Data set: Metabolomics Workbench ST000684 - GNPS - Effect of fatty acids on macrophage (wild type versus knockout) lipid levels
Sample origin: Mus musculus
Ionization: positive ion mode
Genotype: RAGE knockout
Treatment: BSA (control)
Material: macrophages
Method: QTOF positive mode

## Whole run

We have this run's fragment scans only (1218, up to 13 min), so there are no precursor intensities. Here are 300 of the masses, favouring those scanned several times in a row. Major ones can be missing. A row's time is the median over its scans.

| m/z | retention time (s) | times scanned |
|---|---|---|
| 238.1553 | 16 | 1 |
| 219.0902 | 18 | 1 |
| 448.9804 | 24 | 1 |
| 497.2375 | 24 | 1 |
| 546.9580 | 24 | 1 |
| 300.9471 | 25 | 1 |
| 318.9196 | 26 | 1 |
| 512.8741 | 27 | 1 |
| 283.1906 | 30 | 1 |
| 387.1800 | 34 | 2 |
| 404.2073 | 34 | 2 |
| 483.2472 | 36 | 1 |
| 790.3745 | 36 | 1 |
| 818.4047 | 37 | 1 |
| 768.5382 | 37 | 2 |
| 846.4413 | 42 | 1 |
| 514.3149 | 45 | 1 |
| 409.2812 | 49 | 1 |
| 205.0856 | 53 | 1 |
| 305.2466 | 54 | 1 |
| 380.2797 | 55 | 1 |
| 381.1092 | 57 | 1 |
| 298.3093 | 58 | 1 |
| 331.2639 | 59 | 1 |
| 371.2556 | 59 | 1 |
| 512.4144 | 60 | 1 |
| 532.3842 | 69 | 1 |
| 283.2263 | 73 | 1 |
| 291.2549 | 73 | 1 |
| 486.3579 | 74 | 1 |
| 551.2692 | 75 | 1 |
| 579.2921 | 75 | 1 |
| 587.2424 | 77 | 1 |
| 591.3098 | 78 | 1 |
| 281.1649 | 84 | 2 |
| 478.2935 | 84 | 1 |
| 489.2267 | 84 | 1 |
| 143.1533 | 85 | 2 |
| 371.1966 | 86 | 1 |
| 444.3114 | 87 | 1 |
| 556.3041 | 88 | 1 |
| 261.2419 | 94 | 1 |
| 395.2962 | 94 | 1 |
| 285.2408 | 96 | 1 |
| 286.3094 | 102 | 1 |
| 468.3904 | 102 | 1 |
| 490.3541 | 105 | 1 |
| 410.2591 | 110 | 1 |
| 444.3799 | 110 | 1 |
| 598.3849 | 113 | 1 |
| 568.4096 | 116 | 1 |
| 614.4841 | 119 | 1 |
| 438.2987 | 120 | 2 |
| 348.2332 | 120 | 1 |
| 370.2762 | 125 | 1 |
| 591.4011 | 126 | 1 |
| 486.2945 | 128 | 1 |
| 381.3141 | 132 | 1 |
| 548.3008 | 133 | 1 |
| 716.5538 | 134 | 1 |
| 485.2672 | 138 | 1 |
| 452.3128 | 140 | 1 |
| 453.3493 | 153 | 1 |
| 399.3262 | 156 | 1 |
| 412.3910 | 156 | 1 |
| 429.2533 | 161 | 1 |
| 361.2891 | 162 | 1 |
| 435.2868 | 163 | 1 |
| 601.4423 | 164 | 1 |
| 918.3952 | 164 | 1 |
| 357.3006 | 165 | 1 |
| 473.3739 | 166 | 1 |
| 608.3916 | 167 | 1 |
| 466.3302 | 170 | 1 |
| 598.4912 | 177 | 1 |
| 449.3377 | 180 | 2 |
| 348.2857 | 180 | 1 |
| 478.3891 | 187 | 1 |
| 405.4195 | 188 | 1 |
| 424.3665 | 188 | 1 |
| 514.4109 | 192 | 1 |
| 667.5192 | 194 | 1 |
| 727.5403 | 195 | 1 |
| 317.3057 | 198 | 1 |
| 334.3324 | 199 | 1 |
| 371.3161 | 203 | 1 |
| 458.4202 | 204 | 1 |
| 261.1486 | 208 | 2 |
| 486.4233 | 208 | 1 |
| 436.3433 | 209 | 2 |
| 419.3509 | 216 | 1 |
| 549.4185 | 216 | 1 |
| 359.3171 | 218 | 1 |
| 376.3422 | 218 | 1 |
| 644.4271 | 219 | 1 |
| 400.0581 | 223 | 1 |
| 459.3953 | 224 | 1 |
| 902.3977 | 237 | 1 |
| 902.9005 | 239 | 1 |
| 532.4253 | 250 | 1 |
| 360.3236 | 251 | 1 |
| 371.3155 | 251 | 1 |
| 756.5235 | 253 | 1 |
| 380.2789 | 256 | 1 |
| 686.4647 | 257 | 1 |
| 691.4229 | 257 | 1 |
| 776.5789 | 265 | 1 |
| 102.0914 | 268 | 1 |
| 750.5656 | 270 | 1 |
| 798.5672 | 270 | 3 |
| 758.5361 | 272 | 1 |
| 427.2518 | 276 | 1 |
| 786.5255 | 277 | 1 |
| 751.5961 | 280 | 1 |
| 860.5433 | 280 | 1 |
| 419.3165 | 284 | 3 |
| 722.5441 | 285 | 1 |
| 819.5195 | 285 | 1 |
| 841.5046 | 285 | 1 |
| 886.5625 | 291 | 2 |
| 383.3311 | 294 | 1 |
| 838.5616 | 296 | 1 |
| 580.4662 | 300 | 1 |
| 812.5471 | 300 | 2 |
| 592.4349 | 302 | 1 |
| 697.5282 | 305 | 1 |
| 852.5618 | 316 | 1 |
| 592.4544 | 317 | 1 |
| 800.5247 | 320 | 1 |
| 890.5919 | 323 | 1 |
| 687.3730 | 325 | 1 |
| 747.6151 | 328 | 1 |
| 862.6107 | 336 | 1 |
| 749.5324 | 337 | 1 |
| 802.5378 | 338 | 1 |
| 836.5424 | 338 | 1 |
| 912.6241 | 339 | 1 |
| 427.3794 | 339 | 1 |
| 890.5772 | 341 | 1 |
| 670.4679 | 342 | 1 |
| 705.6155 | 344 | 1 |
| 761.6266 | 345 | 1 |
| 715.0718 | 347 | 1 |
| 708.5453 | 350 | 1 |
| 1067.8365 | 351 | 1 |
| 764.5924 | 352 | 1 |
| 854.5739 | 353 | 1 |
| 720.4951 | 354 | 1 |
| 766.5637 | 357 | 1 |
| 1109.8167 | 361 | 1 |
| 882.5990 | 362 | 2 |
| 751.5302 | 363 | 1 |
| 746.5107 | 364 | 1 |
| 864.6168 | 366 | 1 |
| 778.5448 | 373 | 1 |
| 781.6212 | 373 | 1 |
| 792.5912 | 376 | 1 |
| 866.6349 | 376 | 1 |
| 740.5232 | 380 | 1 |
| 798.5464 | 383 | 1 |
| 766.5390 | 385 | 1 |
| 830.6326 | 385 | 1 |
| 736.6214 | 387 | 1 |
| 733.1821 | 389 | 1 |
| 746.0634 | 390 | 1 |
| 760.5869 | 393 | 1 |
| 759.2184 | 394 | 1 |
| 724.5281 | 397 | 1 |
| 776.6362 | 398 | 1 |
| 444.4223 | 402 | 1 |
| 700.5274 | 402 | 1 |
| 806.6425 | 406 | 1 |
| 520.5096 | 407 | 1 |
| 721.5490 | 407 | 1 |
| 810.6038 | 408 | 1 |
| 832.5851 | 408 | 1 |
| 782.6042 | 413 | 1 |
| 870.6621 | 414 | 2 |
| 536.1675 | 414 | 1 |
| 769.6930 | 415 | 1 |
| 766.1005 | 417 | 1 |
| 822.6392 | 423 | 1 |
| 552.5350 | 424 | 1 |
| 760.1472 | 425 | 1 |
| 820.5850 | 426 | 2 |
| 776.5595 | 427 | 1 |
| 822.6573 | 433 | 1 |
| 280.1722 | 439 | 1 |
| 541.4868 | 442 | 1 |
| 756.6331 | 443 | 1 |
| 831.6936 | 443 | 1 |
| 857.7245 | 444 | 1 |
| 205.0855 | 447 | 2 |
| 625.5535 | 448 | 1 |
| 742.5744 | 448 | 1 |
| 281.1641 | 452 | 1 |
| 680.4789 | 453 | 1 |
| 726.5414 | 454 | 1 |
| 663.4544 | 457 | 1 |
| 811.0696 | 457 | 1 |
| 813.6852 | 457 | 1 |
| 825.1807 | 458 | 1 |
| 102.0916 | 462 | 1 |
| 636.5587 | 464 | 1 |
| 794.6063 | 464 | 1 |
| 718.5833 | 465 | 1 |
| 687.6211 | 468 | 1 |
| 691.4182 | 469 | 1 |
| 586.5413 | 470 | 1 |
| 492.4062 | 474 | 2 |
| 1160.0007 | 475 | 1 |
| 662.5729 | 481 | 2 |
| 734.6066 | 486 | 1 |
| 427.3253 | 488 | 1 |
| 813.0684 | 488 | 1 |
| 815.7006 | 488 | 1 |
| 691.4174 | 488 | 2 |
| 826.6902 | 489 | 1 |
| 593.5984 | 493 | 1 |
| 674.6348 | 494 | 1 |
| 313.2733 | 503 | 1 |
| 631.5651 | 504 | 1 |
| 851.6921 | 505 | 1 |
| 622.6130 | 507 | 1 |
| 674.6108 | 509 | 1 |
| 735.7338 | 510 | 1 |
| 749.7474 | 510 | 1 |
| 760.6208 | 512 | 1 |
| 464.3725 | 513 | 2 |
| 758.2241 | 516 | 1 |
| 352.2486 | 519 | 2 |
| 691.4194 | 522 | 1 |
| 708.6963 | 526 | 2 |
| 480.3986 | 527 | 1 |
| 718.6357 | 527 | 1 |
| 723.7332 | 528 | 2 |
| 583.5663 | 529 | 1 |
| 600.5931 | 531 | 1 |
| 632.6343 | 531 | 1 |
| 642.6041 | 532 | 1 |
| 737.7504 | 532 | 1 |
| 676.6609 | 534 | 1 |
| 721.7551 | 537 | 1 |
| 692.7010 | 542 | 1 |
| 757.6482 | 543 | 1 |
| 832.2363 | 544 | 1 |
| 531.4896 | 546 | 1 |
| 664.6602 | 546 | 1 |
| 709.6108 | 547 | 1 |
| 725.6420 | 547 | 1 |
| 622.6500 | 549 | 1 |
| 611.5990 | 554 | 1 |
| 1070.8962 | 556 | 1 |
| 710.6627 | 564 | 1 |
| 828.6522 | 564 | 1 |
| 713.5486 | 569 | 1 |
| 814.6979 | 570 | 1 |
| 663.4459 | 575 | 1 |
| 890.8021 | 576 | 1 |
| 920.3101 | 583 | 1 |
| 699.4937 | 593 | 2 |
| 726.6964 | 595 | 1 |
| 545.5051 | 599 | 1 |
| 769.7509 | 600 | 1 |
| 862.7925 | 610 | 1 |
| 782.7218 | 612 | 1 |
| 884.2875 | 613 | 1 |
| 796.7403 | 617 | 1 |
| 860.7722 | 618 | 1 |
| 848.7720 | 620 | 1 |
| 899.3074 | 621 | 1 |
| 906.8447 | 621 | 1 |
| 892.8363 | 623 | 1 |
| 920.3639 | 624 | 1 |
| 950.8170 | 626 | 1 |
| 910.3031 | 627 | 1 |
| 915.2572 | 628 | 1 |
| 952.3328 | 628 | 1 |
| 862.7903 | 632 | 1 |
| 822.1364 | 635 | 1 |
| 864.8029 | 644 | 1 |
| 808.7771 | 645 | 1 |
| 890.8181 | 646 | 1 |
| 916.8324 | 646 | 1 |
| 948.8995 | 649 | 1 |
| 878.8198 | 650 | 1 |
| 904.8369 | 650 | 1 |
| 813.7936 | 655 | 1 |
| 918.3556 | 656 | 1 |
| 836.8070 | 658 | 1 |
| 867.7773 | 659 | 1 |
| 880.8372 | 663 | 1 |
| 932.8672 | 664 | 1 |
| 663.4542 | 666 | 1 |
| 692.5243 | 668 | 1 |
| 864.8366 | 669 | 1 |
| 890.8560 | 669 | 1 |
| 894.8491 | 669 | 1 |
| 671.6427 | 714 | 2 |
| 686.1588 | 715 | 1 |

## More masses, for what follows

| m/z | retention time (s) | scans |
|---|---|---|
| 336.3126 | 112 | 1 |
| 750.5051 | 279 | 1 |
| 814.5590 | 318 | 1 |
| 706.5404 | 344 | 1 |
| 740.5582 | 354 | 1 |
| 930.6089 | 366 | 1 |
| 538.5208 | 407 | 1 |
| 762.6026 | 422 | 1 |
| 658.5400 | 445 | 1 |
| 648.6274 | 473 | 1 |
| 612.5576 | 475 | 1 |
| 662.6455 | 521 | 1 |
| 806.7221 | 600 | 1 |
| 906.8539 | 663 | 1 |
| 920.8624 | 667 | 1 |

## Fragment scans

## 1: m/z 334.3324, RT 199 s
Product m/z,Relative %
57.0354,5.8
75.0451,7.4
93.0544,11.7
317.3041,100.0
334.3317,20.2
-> A weak lead: MG O-16:0, C19H40O3, [M+NH4]+.
Peak formulas, by exact mass: 334.3317 = precursor; 317.3041 = C19H41O3+; 93.0544 = C3H9O3+; 75.0451 = C3H7O2+

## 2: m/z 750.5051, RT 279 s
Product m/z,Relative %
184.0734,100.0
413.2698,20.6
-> Likely the lipid PC 34:6 (C42H72NO8P, [M+H]+).
Peak formulas, by exact mass: 413.2698 = C26H37O4+; 184.0734 = C5H15NO4P+

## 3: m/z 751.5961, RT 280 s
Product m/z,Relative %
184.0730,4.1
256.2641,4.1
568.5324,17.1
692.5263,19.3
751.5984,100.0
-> A weak lead: SM 35:0;O4, C40H83N2O8P, [M+H]+.
Peak formulas, by exact mass: 751.5984 = precursor; 692.5263 = C37H75NO8P+; 256.2641 = C16H34NO+; 184.0730 = C5H15NO4P+

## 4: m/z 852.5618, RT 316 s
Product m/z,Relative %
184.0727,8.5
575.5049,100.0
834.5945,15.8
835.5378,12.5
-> PI 34:2, C43H79O13P, [M+NH4]+; phosphatidylinositol by its class-specific fragments. Only the total of carbons and double bonds is known.
Peak formulas, by exact mass: 835.5378 = C43H80O13P+; 575.5049 = C37H67O4+

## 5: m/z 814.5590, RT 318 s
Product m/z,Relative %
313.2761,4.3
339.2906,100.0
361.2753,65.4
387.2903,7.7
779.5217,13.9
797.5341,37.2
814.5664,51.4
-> [M+NH4]+ of C44H77O10P. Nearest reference: BMP 18:1_20:4; the fit is partial. Chain lengths come from the fragments; sn-positions and double-bond positions are open.
Peak formulas, by exact mass: 814.5664 = precursor; 387.2903 = C25H39O3+; 361.2753 = C23H37O3+; 339.2906 = C21H39O3+

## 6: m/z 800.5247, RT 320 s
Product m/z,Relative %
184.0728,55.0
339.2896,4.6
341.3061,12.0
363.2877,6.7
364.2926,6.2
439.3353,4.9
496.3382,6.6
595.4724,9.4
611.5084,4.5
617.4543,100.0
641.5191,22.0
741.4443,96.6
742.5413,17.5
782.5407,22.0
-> A weak lead: PC 36:6, C44H76NO8P, [M+Na]+.
Peak formulas, by exact mass: 741.4443 = C41H67NaO8P+; 341.3061 = C21H41O3+; 339.2896 = C21H39O3+

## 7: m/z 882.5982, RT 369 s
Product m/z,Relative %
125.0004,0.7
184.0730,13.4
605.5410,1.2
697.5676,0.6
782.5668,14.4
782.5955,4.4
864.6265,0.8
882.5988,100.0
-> phosphatidylcholine; PC 44:10; C52H84NO8P; [M+H]+.
Peak formulas, by exact mass: 882.5988 = precursor; 697.5676 = C45H78O3P+; 184.0730 = C5H15NO4P+; 125.0004 = C2H6O4P+

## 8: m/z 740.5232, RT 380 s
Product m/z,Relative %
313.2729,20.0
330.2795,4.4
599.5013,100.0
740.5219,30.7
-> Lipid: PE 36:4 (C41H74NO8P, [M+H]+). Only the total of carbons and double bonds is known.
Peak formulas, by exact mass: 740.5219 = precursor; 599.5013 = C39H67O4+; 330.2795 = C22H36NO+; 313.2729 = C19H37O3+

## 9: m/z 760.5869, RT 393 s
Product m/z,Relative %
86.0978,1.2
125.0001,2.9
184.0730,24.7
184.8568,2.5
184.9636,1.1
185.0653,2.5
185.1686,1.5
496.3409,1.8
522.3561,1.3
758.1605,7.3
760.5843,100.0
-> Fragments are those of a phosphatidylcholine. Mass fits PC 34:1, C42H82NO8P, as [M+H]+.
Peak formulas, by exact mass: 760.5843 = precursor; 522.3561 = C26H53NO7P+; 496.3409 = C24H51NO7P+; 184.0730 = C5H15NO4P+; 125.0001 = C2H6O4P+

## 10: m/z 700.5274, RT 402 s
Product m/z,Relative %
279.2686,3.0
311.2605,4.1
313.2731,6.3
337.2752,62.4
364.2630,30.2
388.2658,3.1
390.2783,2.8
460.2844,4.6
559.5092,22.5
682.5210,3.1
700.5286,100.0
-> A weak lead: PE O-34:3, C39H74NO7P, [M+H]+.
Peak formulas, by exact mass: 700.5286 = precursor; 682.5210 = C39H73NO6P+; 559.5092 = C37H67O3+; 460.2844 = C23H43NO6P+; 390.2783 = C20H41NO4P+; 337.2752 = C21H37O3+; 313.2731 = C19H37O3+; 279.2686 = C19H35O+

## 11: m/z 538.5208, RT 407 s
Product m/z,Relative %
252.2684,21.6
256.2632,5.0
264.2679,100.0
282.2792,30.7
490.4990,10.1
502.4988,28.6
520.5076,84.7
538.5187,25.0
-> Fragments are those of a ceramide. Mass fits Cer 18:1;O2/16:0, C34H67NO3, as [M+H]+. Double-bond positions are not determined.
Peak formulas, by exact mass: 538.5187 = precursor; 520.5076 = C34H66NO2+; 502.4988 = C34H64NO+; 490.4990 = C33H64NO+; 282.2792 = C18H36NO+; 264.2679 = C18H34N+; 256.2632 = C16H34NO+; 252.2684 = C17H34N+

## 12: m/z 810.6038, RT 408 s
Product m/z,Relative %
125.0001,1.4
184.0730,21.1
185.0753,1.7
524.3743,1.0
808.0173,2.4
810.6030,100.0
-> phosphatidylcholine; PC 38:4; C46H84NO8P; [M+H]+. Sum composition; the individual chains are not resolved.
Peak formulas, by exact mass: 810.6030 = precursor; 524.3743 = C26H55NO7P+; 184.0730 = C5H15NO4P+; 125.0001 = C2H6O4P+

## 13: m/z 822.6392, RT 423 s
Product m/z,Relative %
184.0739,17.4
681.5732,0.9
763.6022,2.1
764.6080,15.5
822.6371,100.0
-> ether phosphatidylcholine; PC O-40:5; C48H88NO7P; [M+H]+.
Peak formulas, by exact mass: 822.6371 = precursor; 764.6080 = C46H85O6P+•; 763.6022 = C46H84O6P+; 184.0739 = C5H15NO4P+

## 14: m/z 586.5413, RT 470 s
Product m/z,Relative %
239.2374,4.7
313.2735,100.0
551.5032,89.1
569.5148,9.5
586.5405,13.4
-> [M+NH4]+ of DG 16:0_16:0, C35H68O5 (rule-based lipid annotation). Branching and the place of the chain on the backbone are not determined.
Peak formulas, by exact mass: 586.5405 = precursor; 569.5148 = C35H69O5+; 551.5032 = C35H67O4+; 313.2735 = C19H37O3+; 239.2374 = C16H31O+

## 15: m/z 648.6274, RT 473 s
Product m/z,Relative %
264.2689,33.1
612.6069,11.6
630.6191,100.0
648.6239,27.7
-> Level 3: Cer 18:1;O2/24:1 | C42H81NO3 | [M+H]+.
Peak formulas, by exact mass: 648.6239 = precursor; 630.6191 = C42H80NO2+; 612.6069 = C42H78NO+; 264.2689 = C18H34N+

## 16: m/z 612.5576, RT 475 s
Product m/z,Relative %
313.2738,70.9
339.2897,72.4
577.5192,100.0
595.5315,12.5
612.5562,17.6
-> [M+NH4]+ of DG 16:0_18:1, C37H70O5 (rule-based lipid annotation).
Peak formulas, by exact mass: 612.5562 = precursor; 595.5315 = C37H71O5+; 577.5192 = C37H69O4+; 339.2897 = C21H39O3+; 313.2738 = C19H37O3+

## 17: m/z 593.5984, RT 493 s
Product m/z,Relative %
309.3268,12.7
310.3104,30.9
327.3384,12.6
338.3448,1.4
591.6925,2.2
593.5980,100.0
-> [M+H]+ of C38H76N2O2; probably CCCCCCCCCCCCCCCCCC(=O)NCCNC(=O)CCCCCCCCCCCCCCCCC or a near isomer. Likely class: Fatty Acyls.
Peak formulas, by exact mass: 593.5980 = precursor; 327.3384 = C20H43N2O+; 310.3104 = C20H40NO+; 309.3268 = C20H41N2+

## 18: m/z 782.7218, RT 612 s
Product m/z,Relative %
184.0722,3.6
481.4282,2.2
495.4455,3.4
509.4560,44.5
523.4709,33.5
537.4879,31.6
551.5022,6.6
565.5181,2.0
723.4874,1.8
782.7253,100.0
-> triacylglycerol; TG 45:0; C48H92O6; [M+NH4]+.
Peak formulas, by exact mass: 782.7253 = precursor; 565.5181 = C36H69O4+; 551.5022 = C35H67O4+; 537.4879 = C34H65O4+; 523.4709 = C33H63O4+; 509.4560 = C32H61O4+; 481.4282 = C30H57O4+

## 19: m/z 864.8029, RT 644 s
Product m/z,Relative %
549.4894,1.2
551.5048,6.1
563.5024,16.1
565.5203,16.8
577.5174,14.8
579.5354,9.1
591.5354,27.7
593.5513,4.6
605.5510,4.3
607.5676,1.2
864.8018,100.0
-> Level 3: TG 51:1 | C54H102O6 | [M+NH4]+. Sum composition; the individual chains are not resolved.
Peak formulas, by exact mass: 864.8018 = precursor; 607.5676 = C39H75O4+; 605.5510 = C39H73O4+; 593.5513 = C38H73O4+; 591.5354 = C38H71O4+; 579.5354 = C37H71O4+; 577.5174 = C37H69O4+; 565.5203 = C36H69O4+; 563.5024 = C36H67O4+; 551.5048 = C35H67O4+; 549.4894 = C35H65O4+

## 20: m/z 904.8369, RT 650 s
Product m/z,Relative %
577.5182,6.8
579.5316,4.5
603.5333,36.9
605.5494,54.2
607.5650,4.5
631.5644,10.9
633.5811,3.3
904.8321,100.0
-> Lipid: TG 54:2 (C57H106O6, [M+NH4]+).
Peak formulas, by exact mass: 904.8321 = precursor; 633.5811 = C41H77O4+; 631.5644 = C41H75O4+; 607.5650 = C39H75O4+; 605.5494 = C39H73O4+; 603.5333 = C39H71O4+; 579.5316 = C37H71O4+; 577.5182 = C37H69O4+

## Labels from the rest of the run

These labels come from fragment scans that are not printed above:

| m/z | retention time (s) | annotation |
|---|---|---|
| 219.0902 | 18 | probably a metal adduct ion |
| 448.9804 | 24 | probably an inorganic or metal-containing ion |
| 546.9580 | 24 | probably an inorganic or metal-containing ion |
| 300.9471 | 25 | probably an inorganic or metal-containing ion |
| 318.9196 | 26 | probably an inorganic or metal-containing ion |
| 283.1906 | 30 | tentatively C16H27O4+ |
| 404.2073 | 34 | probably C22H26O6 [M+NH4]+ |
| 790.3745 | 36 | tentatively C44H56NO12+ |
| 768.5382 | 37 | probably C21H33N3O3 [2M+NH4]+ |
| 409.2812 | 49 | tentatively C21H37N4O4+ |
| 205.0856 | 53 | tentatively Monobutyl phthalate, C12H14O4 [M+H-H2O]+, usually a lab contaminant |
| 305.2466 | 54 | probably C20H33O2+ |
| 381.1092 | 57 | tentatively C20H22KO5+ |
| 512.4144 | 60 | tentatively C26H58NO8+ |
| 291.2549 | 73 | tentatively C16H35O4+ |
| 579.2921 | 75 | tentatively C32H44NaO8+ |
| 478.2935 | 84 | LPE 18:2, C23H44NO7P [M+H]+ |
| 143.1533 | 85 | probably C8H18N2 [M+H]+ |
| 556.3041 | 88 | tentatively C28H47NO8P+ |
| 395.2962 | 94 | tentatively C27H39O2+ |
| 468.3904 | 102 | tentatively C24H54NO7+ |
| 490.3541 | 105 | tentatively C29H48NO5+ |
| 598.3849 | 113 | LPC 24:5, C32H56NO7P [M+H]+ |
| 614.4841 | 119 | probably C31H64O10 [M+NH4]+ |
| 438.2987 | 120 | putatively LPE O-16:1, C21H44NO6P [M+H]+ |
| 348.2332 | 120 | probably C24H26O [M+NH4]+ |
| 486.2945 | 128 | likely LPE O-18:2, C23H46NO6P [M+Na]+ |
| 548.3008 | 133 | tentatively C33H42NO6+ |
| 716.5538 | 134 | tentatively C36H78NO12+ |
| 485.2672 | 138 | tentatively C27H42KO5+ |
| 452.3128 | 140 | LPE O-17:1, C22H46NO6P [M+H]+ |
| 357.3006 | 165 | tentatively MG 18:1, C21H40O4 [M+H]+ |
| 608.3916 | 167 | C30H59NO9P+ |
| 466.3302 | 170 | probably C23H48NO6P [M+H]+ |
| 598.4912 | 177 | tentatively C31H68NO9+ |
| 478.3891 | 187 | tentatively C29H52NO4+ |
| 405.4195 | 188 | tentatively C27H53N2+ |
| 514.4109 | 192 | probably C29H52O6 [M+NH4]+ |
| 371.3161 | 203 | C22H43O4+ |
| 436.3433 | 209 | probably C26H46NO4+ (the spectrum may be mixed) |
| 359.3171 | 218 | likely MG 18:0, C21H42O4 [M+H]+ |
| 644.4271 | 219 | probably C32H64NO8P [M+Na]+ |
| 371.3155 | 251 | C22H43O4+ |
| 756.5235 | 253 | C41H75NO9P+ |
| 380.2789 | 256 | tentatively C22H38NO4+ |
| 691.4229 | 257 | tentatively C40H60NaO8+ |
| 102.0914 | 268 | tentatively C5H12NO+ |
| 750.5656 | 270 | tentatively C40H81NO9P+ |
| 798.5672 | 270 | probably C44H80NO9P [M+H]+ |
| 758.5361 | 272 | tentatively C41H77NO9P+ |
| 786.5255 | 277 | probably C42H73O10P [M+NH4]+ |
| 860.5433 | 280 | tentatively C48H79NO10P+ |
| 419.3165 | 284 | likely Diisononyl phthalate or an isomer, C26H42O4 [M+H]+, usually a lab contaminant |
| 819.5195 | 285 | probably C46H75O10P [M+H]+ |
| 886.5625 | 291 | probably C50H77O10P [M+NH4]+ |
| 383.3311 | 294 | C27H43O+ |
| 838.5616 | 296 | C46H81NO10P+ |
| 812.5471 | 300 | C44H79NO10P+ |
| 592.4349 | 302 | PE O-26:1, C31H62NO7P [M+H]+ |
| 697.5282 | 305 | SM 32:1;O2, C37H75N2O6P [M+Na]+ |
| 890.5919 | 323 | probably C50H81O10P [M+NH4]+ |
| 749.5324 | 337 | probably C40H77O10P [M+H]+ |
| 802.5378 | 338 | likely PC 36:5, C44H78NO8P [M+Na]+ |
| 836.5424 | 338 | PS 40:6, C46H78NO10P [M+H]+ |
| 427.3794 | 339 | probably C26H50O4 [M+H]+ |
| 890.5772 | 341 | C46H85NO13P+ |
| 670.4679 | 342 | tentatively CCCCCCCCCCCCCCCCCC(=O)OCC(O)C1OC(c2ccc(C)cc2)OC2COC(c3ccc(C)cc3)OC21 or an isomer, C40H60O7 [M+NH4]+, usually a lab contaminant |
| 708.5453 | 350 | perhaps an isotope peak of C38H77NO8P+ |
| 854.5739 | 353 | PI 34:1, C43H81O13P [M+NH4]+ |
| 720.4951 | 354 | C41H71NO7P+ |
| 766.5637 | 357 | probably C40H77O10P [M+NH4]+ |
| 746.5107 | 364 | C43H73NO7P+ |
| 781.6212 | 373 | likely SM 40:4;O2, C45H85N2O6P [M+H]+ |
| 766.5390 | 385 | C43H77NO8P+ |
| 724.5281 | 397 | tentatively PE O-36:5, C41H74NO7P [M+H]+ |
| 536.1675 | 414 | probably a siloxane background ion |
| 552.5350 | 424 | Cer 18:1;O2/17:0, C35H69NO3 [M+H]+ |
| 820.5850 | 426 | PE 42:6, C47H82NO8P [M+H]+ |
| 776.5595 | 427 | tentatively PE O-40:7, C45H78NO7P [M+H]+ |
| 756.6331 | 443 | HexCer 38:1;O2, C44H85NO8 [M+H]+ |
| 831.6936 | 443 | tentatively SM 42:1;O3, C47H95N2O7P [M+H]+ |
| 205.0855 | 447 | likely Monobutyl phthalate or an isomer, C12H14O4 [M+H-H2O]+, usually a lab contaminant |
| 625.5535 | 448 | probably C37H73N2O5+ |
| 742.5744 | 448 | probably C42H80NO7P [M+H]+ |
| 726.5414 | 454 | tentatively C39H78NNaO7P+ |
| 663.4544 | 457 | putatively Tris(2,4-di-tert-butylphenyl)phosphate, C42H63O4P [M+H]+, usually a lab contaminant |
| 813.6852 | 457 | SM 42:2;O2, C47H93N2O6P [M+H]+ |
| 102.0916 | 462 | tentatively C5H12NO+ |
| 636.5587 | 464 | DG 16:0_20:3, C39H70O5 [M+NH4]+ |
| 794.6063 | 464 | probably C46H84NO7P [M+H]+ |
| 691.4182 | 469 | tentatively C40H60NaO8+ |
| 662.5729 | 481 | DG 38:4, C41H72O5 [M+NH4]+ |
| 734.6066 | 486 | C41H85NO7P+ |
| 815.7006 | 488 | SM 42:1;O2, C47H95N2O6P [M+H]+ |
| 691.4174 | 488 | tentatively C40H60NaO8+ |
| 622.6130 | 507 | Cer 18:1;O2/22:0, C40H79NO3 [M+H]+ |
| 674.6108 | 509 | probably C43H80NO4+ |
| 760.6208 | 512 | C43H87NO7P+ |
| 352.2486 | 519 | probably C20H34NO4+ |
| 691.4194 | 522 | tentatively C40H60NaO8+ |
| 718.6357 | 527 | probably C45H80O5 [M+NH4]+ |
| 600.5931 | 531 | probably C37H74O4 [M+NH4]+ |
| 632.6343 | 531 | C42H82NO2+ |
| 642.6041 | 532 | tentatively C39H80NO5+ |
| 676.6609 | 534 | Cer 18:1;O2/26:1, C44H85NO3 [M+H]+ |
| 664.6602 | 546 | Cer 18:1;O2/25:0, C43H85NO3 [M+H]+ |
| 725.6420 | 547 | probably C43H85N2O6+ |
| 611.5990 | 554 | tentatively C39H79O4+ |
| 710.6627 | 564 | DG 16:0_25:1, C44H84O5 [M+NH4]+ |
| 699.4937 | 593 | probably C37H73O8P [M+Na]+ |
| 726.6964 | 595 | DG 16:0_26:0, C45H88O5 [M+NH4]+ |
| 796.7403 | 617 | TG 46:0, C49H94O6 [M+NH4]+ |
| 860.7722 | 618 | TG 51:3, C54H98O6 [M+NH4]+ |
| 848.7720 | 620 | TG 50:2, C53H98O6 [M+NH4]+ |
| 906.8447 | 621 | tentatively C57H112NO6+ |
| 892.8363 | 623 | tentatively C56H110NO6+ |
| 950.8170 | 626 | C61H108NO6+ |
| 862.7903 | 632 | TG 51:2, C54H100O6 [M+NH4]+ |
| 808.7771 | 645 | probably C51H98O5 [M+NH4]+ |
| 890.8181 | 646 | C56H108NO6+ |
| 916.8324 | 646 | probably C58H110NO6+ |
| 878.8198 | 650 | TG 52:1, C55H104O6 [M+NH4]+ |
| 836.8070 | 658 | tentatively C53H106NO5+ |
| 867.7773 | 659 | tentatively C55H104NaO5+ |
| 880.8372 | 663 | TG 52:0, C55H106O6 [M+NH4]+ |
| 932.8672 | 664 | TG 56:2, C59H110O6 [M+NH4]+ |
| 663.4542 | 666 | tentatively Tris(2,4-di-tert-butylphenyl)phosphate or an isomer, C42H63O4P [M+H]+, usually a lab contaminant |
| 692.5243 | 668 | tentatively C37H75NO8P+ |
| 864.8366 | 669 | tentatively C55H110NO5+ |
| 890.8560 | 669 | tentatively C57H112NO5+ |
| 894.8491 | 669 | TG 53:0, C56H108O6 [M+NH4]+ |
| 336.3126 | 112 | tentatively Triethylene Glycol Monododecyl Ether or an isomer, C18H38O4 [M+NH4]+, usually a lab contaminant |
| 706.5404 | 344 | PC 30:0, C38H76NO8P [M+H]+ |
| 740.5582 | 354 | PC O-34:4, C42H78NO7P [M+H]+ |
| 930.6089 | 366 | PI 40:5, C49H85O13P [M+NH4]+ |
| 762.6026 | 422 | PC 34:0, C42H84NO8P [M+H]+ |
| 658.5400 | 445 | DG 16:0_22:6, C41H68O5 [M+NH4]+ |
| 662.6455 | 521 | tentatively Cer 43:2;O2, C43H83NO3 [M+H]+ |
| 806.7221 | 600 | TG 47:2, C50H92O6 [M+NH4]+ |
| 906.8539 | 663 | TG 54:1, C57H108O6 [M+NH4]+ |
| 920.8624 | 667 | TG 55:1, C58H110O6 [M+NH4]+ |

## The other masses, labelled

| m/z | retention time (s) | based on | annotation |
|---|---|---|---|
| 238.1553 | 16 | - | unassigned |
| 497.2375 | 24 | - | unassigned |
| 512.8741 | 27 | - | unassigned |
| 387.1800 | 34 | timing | probably [M+H]+ of the molecule that gives 404.2073 (C22H26O6) |
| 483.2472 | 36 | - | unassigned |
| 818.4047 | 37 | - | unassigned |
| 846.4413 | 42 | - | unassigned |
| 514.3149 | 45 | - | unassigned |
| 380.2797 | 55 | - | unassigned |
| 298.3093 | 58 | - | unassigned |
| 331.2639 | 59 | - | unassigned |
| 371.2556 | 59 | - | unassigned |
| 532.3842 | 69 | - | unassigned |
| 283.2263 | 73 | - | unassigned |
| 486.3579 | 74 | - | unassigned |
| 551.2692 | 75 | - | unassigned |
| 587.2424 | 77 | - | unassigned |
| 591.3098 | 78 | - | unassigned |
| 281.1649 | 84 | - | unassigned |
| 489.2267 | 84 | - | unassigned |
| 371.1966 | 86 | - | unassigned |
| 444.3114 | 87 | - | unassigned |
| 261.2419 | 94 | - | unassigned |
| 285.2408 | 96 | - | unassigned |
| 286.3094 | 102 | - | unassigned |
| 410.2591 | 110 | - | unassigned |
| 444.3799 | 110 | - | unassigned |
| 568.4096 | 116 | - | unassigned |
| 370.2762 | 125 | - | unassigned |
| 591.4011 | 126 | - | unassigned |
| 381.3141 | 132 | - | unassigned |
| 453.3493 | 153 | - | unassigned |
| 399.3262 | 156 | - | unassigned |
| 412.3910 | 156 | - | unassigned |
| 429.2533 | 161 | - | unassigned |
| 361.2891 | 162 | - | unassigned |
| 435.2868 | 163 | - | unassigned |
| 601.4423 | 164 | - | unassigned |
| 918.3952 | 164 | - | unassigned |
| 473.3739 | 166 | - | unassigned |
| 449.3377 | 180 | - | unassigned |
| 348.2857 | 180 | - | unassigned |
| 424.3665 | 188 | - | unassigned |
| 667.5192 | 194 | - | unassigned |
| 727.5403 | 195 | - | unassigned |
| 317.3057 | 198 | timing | probably [M+H]+ of the molecule that gives 334.3324 (tentatively MG O-16:0) |
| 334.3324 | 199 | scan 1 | tentatively MG O-16:0, C19H40O3 [M+NH4]+ |
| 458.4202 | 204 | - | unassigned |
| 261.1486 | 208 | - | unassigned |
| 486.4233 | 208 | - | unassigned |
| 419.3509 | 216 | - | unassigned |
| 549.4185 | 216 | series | likely an ethoxylated polymer, one of a series 44.026 Da apart in neutral mass |
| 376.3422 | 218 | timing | probably [M+NH4]+ of the molecule that gives 359.3171 (likely MG 18:0) |
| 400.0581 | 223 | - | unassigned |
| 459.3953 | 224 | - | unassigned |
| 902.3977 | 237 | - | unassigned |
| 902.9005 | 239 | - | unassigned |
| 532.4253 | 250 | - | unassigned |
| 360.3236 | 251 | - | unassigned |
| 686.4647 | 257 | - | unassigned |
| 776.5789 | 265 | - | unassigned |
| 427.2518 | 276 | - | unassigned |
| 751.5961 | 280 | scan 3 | tentatively SM 35:0;O4, C40H83N2O8P [M+H]+ |
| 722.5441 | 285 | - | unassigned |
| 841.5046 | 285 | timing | probably [M+Na]+ of the molecule that gives 819.5195 (C46H75O10P) |
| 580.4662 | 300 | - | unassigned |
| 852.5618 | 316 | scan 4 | PI 34:2, C43H79O13P [M+NH4]+ |
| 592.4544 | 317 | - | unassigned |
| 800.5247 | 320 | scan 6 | tentatively PC 36:6, C44H76NO8P [M+Na]+ |
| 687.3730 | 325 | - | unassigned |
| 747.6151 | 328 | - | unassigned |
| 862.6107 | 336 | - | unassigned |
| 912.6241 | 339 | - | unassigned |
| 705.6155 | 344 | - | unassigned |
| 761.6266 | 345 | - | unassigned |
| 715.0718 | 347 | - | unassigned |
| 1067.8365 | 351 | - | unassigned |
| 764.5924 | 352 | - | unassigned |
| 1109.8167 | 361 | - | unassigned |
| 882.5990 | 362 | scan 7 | PC 44:10, C52H84NO8P [M+H]+ |
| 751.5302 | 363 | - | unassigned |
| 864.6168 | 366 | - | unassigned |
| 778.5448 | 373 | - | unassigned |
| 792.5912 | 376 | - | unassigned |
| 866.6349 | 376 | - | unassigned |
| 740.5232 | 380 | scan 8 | PE 36:4, C41H74NO8P [M+H]+ |
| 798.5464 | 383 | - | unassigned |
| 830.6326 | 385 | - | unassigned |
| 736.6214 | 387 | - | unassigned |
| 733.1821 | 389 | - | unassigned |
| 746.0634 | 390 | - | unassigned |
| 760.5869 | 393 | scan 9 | PC 34:1, C42H82NO8P [M+H]+ |
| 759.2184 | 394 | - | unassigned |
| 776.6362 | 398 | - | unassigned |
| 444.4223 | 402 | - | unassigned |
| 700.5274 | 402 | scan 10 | tentatively PE O-34:3, C39H74NO7P [M+H]+ |
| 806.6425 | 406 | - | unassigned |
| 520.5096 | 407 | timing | probably [M+H-H2O]+ of the molecule that gives 538.5208 (Cer 18:1;O2/16:0) |
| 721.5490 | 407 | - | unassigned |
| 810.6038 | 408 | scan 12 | PC 38:4, C46H84NO8P [M+H]+ |
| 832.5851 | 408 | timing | probably [M+Na]+ of the molecule that gives 810.6038 (PC 38:4) |
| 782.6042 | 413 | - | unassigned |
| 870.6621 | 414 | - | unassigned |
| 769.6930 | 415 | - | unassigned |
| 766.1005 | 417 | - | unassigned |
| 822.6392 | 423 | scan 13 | PC O-40:5, C48H88NO7P [M+H]+ |
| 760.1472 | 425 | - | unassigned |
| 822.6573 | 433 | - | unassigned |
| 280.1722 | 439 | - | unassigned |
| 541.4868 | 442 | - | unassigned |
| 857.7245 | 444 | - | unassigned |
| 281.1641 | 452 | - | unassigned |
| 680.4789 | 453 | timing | probably [M+NH4]+ of the molecule that gives 663.4544 (putatively Tris(2,4-di-tert-butylphenyl)phosphate), usually a lab contaminant |
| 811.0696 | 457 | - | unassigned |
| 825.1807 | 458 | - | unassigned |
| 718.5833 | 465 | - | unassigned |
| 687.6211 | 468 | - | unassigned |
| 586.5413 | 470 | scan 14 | DG 16:0_16:0, C35H68O5 [M+NH4]+ |
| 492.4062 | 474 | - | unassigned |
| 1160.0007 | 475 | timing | probably [2M+Na]+ of the molecule that gives 586.5413 (DG 16:0_16:0) |
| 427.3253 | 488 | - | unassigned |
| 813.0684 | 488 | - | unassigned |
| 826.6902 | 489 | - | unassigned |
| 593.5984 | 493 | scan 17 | likely CCCCCCCCCCCCCCCCCC(=O)NCCNC(=O)CCCCCCCCCCCCCCCCC or an isomer, C38H76N2O2 [M+H]+, usually a lab contaminant |
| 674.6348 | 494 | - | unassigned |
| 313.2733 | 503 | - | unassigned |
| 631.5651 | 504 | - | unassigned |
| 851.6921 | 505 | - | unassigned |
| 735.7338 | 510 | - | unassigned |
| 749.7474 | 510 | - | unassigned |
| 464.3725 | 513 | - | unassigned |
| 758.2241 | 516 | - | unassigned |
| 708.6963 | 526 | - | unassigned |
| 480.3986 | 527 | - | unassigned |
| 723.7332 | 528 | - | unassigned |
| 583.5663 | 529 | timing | probably [M+H]+ of the molecule that gives 600.5931 (C37H74O4) |
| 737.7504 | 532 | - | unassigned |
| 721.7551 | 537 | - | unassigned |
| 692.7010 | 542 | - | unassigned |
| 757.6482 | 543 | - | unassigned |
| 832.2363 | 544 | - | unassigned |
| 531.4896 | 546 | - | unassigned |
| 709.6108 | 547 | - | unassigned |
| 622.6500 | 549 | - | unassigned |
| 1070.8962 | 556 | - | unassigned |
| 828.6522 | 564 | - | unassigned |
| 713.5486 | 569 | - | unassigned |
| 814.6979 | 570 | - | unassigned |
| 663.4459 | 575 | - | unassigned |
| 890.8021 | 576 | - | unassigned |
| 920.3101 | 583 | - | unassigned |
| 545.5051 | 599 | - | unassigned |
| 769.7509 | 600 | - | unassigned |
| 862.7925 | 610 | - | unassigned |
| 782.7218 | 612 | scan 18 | TG 45:0, C48H92O6 [M+NH4]+ |
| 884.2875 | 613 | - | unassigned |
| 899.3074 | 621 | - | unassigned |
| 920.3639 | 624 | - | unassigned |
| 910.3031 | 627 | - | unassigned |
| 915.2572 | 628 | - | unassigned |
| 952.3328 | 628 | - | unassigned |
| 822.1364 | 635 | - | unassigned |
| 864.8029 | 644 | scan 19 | TG 51:1, C54H102O6 [M+NH4]+ |
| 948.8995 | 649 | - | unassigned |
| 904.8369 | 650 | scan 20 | TG 54:2, C57H106O6 [M+NH4]+ |
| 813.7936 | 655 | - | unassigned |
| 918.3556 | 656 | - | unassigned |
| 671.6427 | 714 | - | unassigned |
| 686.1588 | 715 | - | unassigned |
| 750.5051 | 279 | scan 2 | likely PC 34:6, C42H72NO8P [M+H]+ |
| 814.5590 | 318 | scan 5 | tentatively BMP 18:1_20:4 or an isomer, C44H77O10P [M+NH4]+ |
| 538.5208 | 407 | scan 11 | Cer 18:1;O2/16:0, C34H67NO3 [M+H]+ |
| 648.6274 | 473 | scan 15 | Cer 18:1;O2/24:1, C42H81NO3 [M+H]+ |
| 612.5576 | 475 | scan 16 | DG 16:0_18:1, C37H70O5 [M+NH4]+ |

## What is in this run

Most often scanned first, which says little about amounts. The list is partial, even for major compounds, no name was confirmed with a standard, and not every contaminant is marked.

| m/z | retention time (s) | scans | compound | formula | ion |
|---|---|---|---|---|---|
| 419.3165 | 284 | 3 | likely Diisononyl phthalate or an isomer, usually a lab contaminant | C26H42O4 | [M+H]+ |
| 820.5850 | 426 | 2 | PE 42:6 | C47H82NO8P | [M+H]+ |
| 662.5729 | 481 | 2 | DG 38:4 | C41H72O5 | [M+NH4]+ |
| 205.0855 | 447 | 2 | likely Monobutyl phthalate or an isomer, usually a lab contaminant | C12H14O4 | [M+H-H2O]+ |
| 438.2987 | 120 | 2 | putatively LPE O-16:1 | C21H44NO6P | [M+H]+ |
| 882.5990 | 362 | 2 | PC 44:10 | C52H84NO8P | [M+H]+ |
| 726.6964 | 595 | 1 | DG 16:0_26:0 | C45H88O5 | [M+NH4]+ |
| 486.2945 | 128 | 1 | likely LPE O-18:2 | C23H46NO6P | [M+Na]+ |
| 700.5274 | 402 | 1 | tentatively PE O-34:3 | C39H74NO7P | [M+H]+ |
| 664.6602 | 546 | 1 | Cer 18:1;O2/25:0 | C43H85NO3 | [M+H]+ |
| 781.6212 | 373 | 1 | likely SM 40:4;O2 | C45H85N2O6P | [M+H]+ |
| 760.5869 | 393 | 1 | PC 34:1 | C42H82NO8P | [M+H]+ |
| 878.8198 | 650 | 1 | TG 52:1 | C55H104O6 | [M+NH4]+ |
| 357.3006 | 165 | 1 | tentatively MG 18:1 | C21H40O4 | [M+H]+ |
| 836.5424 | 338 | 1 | PS 40:6 | C46H78NO10P | [M+H]+ |
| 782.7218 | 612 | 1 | TG 45:0 | C48H92O6 | [M+NH4]+ |
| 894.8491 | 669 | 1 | TG 53:0 | C56H108O6 | [M+NH4]+ |
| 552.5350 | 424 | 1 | Cer 18:1;O2/17:0 | C35H69NO3 | [M+H]+ |
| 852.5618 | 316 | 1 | PI 34:2 | C43H79O13P | [M+NH4]+ |
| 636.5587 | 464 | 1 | DG 16:0_20:3 | C39H70O5 | [M+NH4]+ |
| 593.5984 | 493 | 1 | likely CCCCCCCCCCCCCCCCCC(=O)NCCNC(=O)CCCCCCCCCCCCCCCCC or an isomer, usually a lab contaminant | C38H76N2O2 | [M+H]+ |
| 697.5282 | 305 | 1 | SM 32:1;O2 | C37H75N2O6P | [M+Na]+ |
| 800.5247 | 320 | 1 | tentatively PC 36:6 | C44H76NO8P | [M+Na]+ |
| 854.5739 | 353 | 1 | PI 34:1 | C43H81O13P | [M+NH4]+ |
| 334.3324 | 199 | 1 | tentatively MG O-16:0 | C19H40O3 | [M+NH4]+ |
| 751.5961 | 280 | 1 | tentatively SM 35:0;O4 | C40H83N2O8P | [M+H]+ |
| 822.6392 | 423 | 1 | PC O-40:5 | C48H88NO7P | [M+H]+ |
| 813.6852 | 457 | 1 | SM 42:2;O2 | C47H93N2O6P | [M+H]+ |
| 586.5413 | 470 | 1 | DG 16:0_16:0 | C35H68O5 | [M+NH4]+ |
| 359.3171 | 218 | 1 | likely MG 18:0 | C21H42O4 | [M+H]+ |
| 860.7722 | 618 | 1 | TG 51:3 | C54H98O6 | [M+NH4]+ |
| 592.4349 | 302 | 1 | PE O-26:1 | C31H62NO7P | [M+H]+ |
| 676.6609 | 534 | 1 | Cer 18:1;O2/26:1 | C44H85NO3 | [M+H]+ |
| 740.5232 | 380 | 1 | PE 36:4 | C41H74NO8P | [M+H]+ |
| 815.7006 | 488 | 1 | SM 42:1;O2 | C47H95N2O6P | [M+H]+ |
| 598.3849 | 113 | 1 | LPC 24:5 | C32H56NO7P | [M+H]+ |
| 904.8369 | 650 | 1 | TG 54:2 | C57H106O6 | [M+NH4]+ |
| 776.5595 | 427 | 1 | tentatively PE O-40:7 | C45H78NO7P | [M+H]+ |
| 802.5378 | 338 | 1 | likely PC 36:5 | C44H78NO8P | [M+Na]+ |
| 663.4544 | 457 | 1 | putatively Tris(2,4-di-tert-butylphenyl)phosphate, usually a lab contaminant | C42H63O4P | [M+H]+ |
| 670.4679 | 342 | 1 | tentatively CCCCCCCCCCCCCCCCCC(=O)OCC(O)C1OC(c2ccc(C)cc2)OC2COC(c3ccc(C)cc3)OC21 or an isomer, usually a lab contaminant | C40H60O7 | [M+NH4]+ |
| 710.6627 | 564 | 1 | DG 16:0_25:1 | C44H84O5 | [M+NH4]+ |
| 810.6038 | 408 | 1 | PC 38:4 | C46H84NO8P | [M+H]+ |
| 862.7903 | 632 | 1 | TG 51:2 | C54H100O6 | [M+NH4]+ |
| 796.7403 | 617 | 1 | TG 46:0 | C49H94O6 | [M+NH4]+ |
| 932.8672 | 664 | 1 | TG 56:2 | C59H110O6 | [M+NH4]+ |
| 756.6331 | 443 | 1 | HexCer 38:1;O2 | C44H85NO8 | [M+H]+ |
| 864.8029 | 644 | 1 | TG 51:1 | C54H102O6 | [M+NH4]+ |
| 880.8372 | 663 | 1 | TG 52:0 | C55H106O6 | [M+NH4]+ |
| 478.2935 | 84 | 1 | LPE 18:2 | C23H44NO7P | [M+H]+ |
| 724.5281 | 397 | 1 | tentatively PE O-36:5 | C41H74NO7P | [M+H]+ |
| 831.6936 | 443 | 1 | tentatively SM 42:1;O3 | C47H95N2O7P | [M+H]+ |
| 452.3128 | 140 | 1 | LPE O-17:1 | C22H46NO6P | [M+H]+ |
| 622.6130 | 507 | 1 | Cer 18:1;O2/22:0 | C40H79NO3 | [M+H]+ |
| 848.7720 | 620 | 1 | TG 50:2 | C53H98O6 | [M+NH4]+ |
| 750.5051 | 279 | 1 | likely PC 34:6 | C42H72NO8P | [M+H]+ |
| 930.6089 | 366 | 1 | PI 40:5 | C49H85O13P | [M+NH4]+ |
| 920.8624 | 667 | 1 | TG 55:1 | C58H110O6 | [M+NH4]+ |
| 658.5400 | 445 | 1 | DG 16:0_22:6 | C41H68O5 | [M+NH4]+ |
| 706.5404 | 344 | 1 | PC 30:0 | C38H76NO8P | [M+H]+ |
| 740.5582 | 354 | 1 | PC O-34:4 | C42H78NO7P | [M+H]+ |
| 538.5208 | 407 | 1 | Cer 18:1;O2/16:0 | C34H67NO3 | [M+H]+ |
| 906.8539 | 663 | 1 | TG 54:1 | C57H108O6 | [M+NH4]+ |
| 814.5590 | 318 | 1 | tentatively BMP 18:1_20:4 or an isomer | C44H77O10P | [M+NH4]+ |
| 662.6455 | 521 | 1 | tentatively Cer 43:2;O2 | C43H83NO3 | [M+H]+ |
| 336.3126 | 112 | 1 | tentatively Triethylene Glycol Monododecyl Ether or an isomer, usually a lab contaminant | C18H38O4 | [M+NH4]+ |
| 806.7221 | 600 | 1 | TG 47:2 | C50H92O6 | [M+NH4]+ |
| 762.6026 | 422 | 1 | PC 34:0 | C42H84NO8P | [M+H]+ |
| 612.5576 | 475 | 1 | DG 16:0_18:1 | C37H70O5 | [M+NH4]+ |
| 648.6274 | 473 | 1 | Cer 18:1;O2/24:1 | C42H81NO3 | [M+H]+ |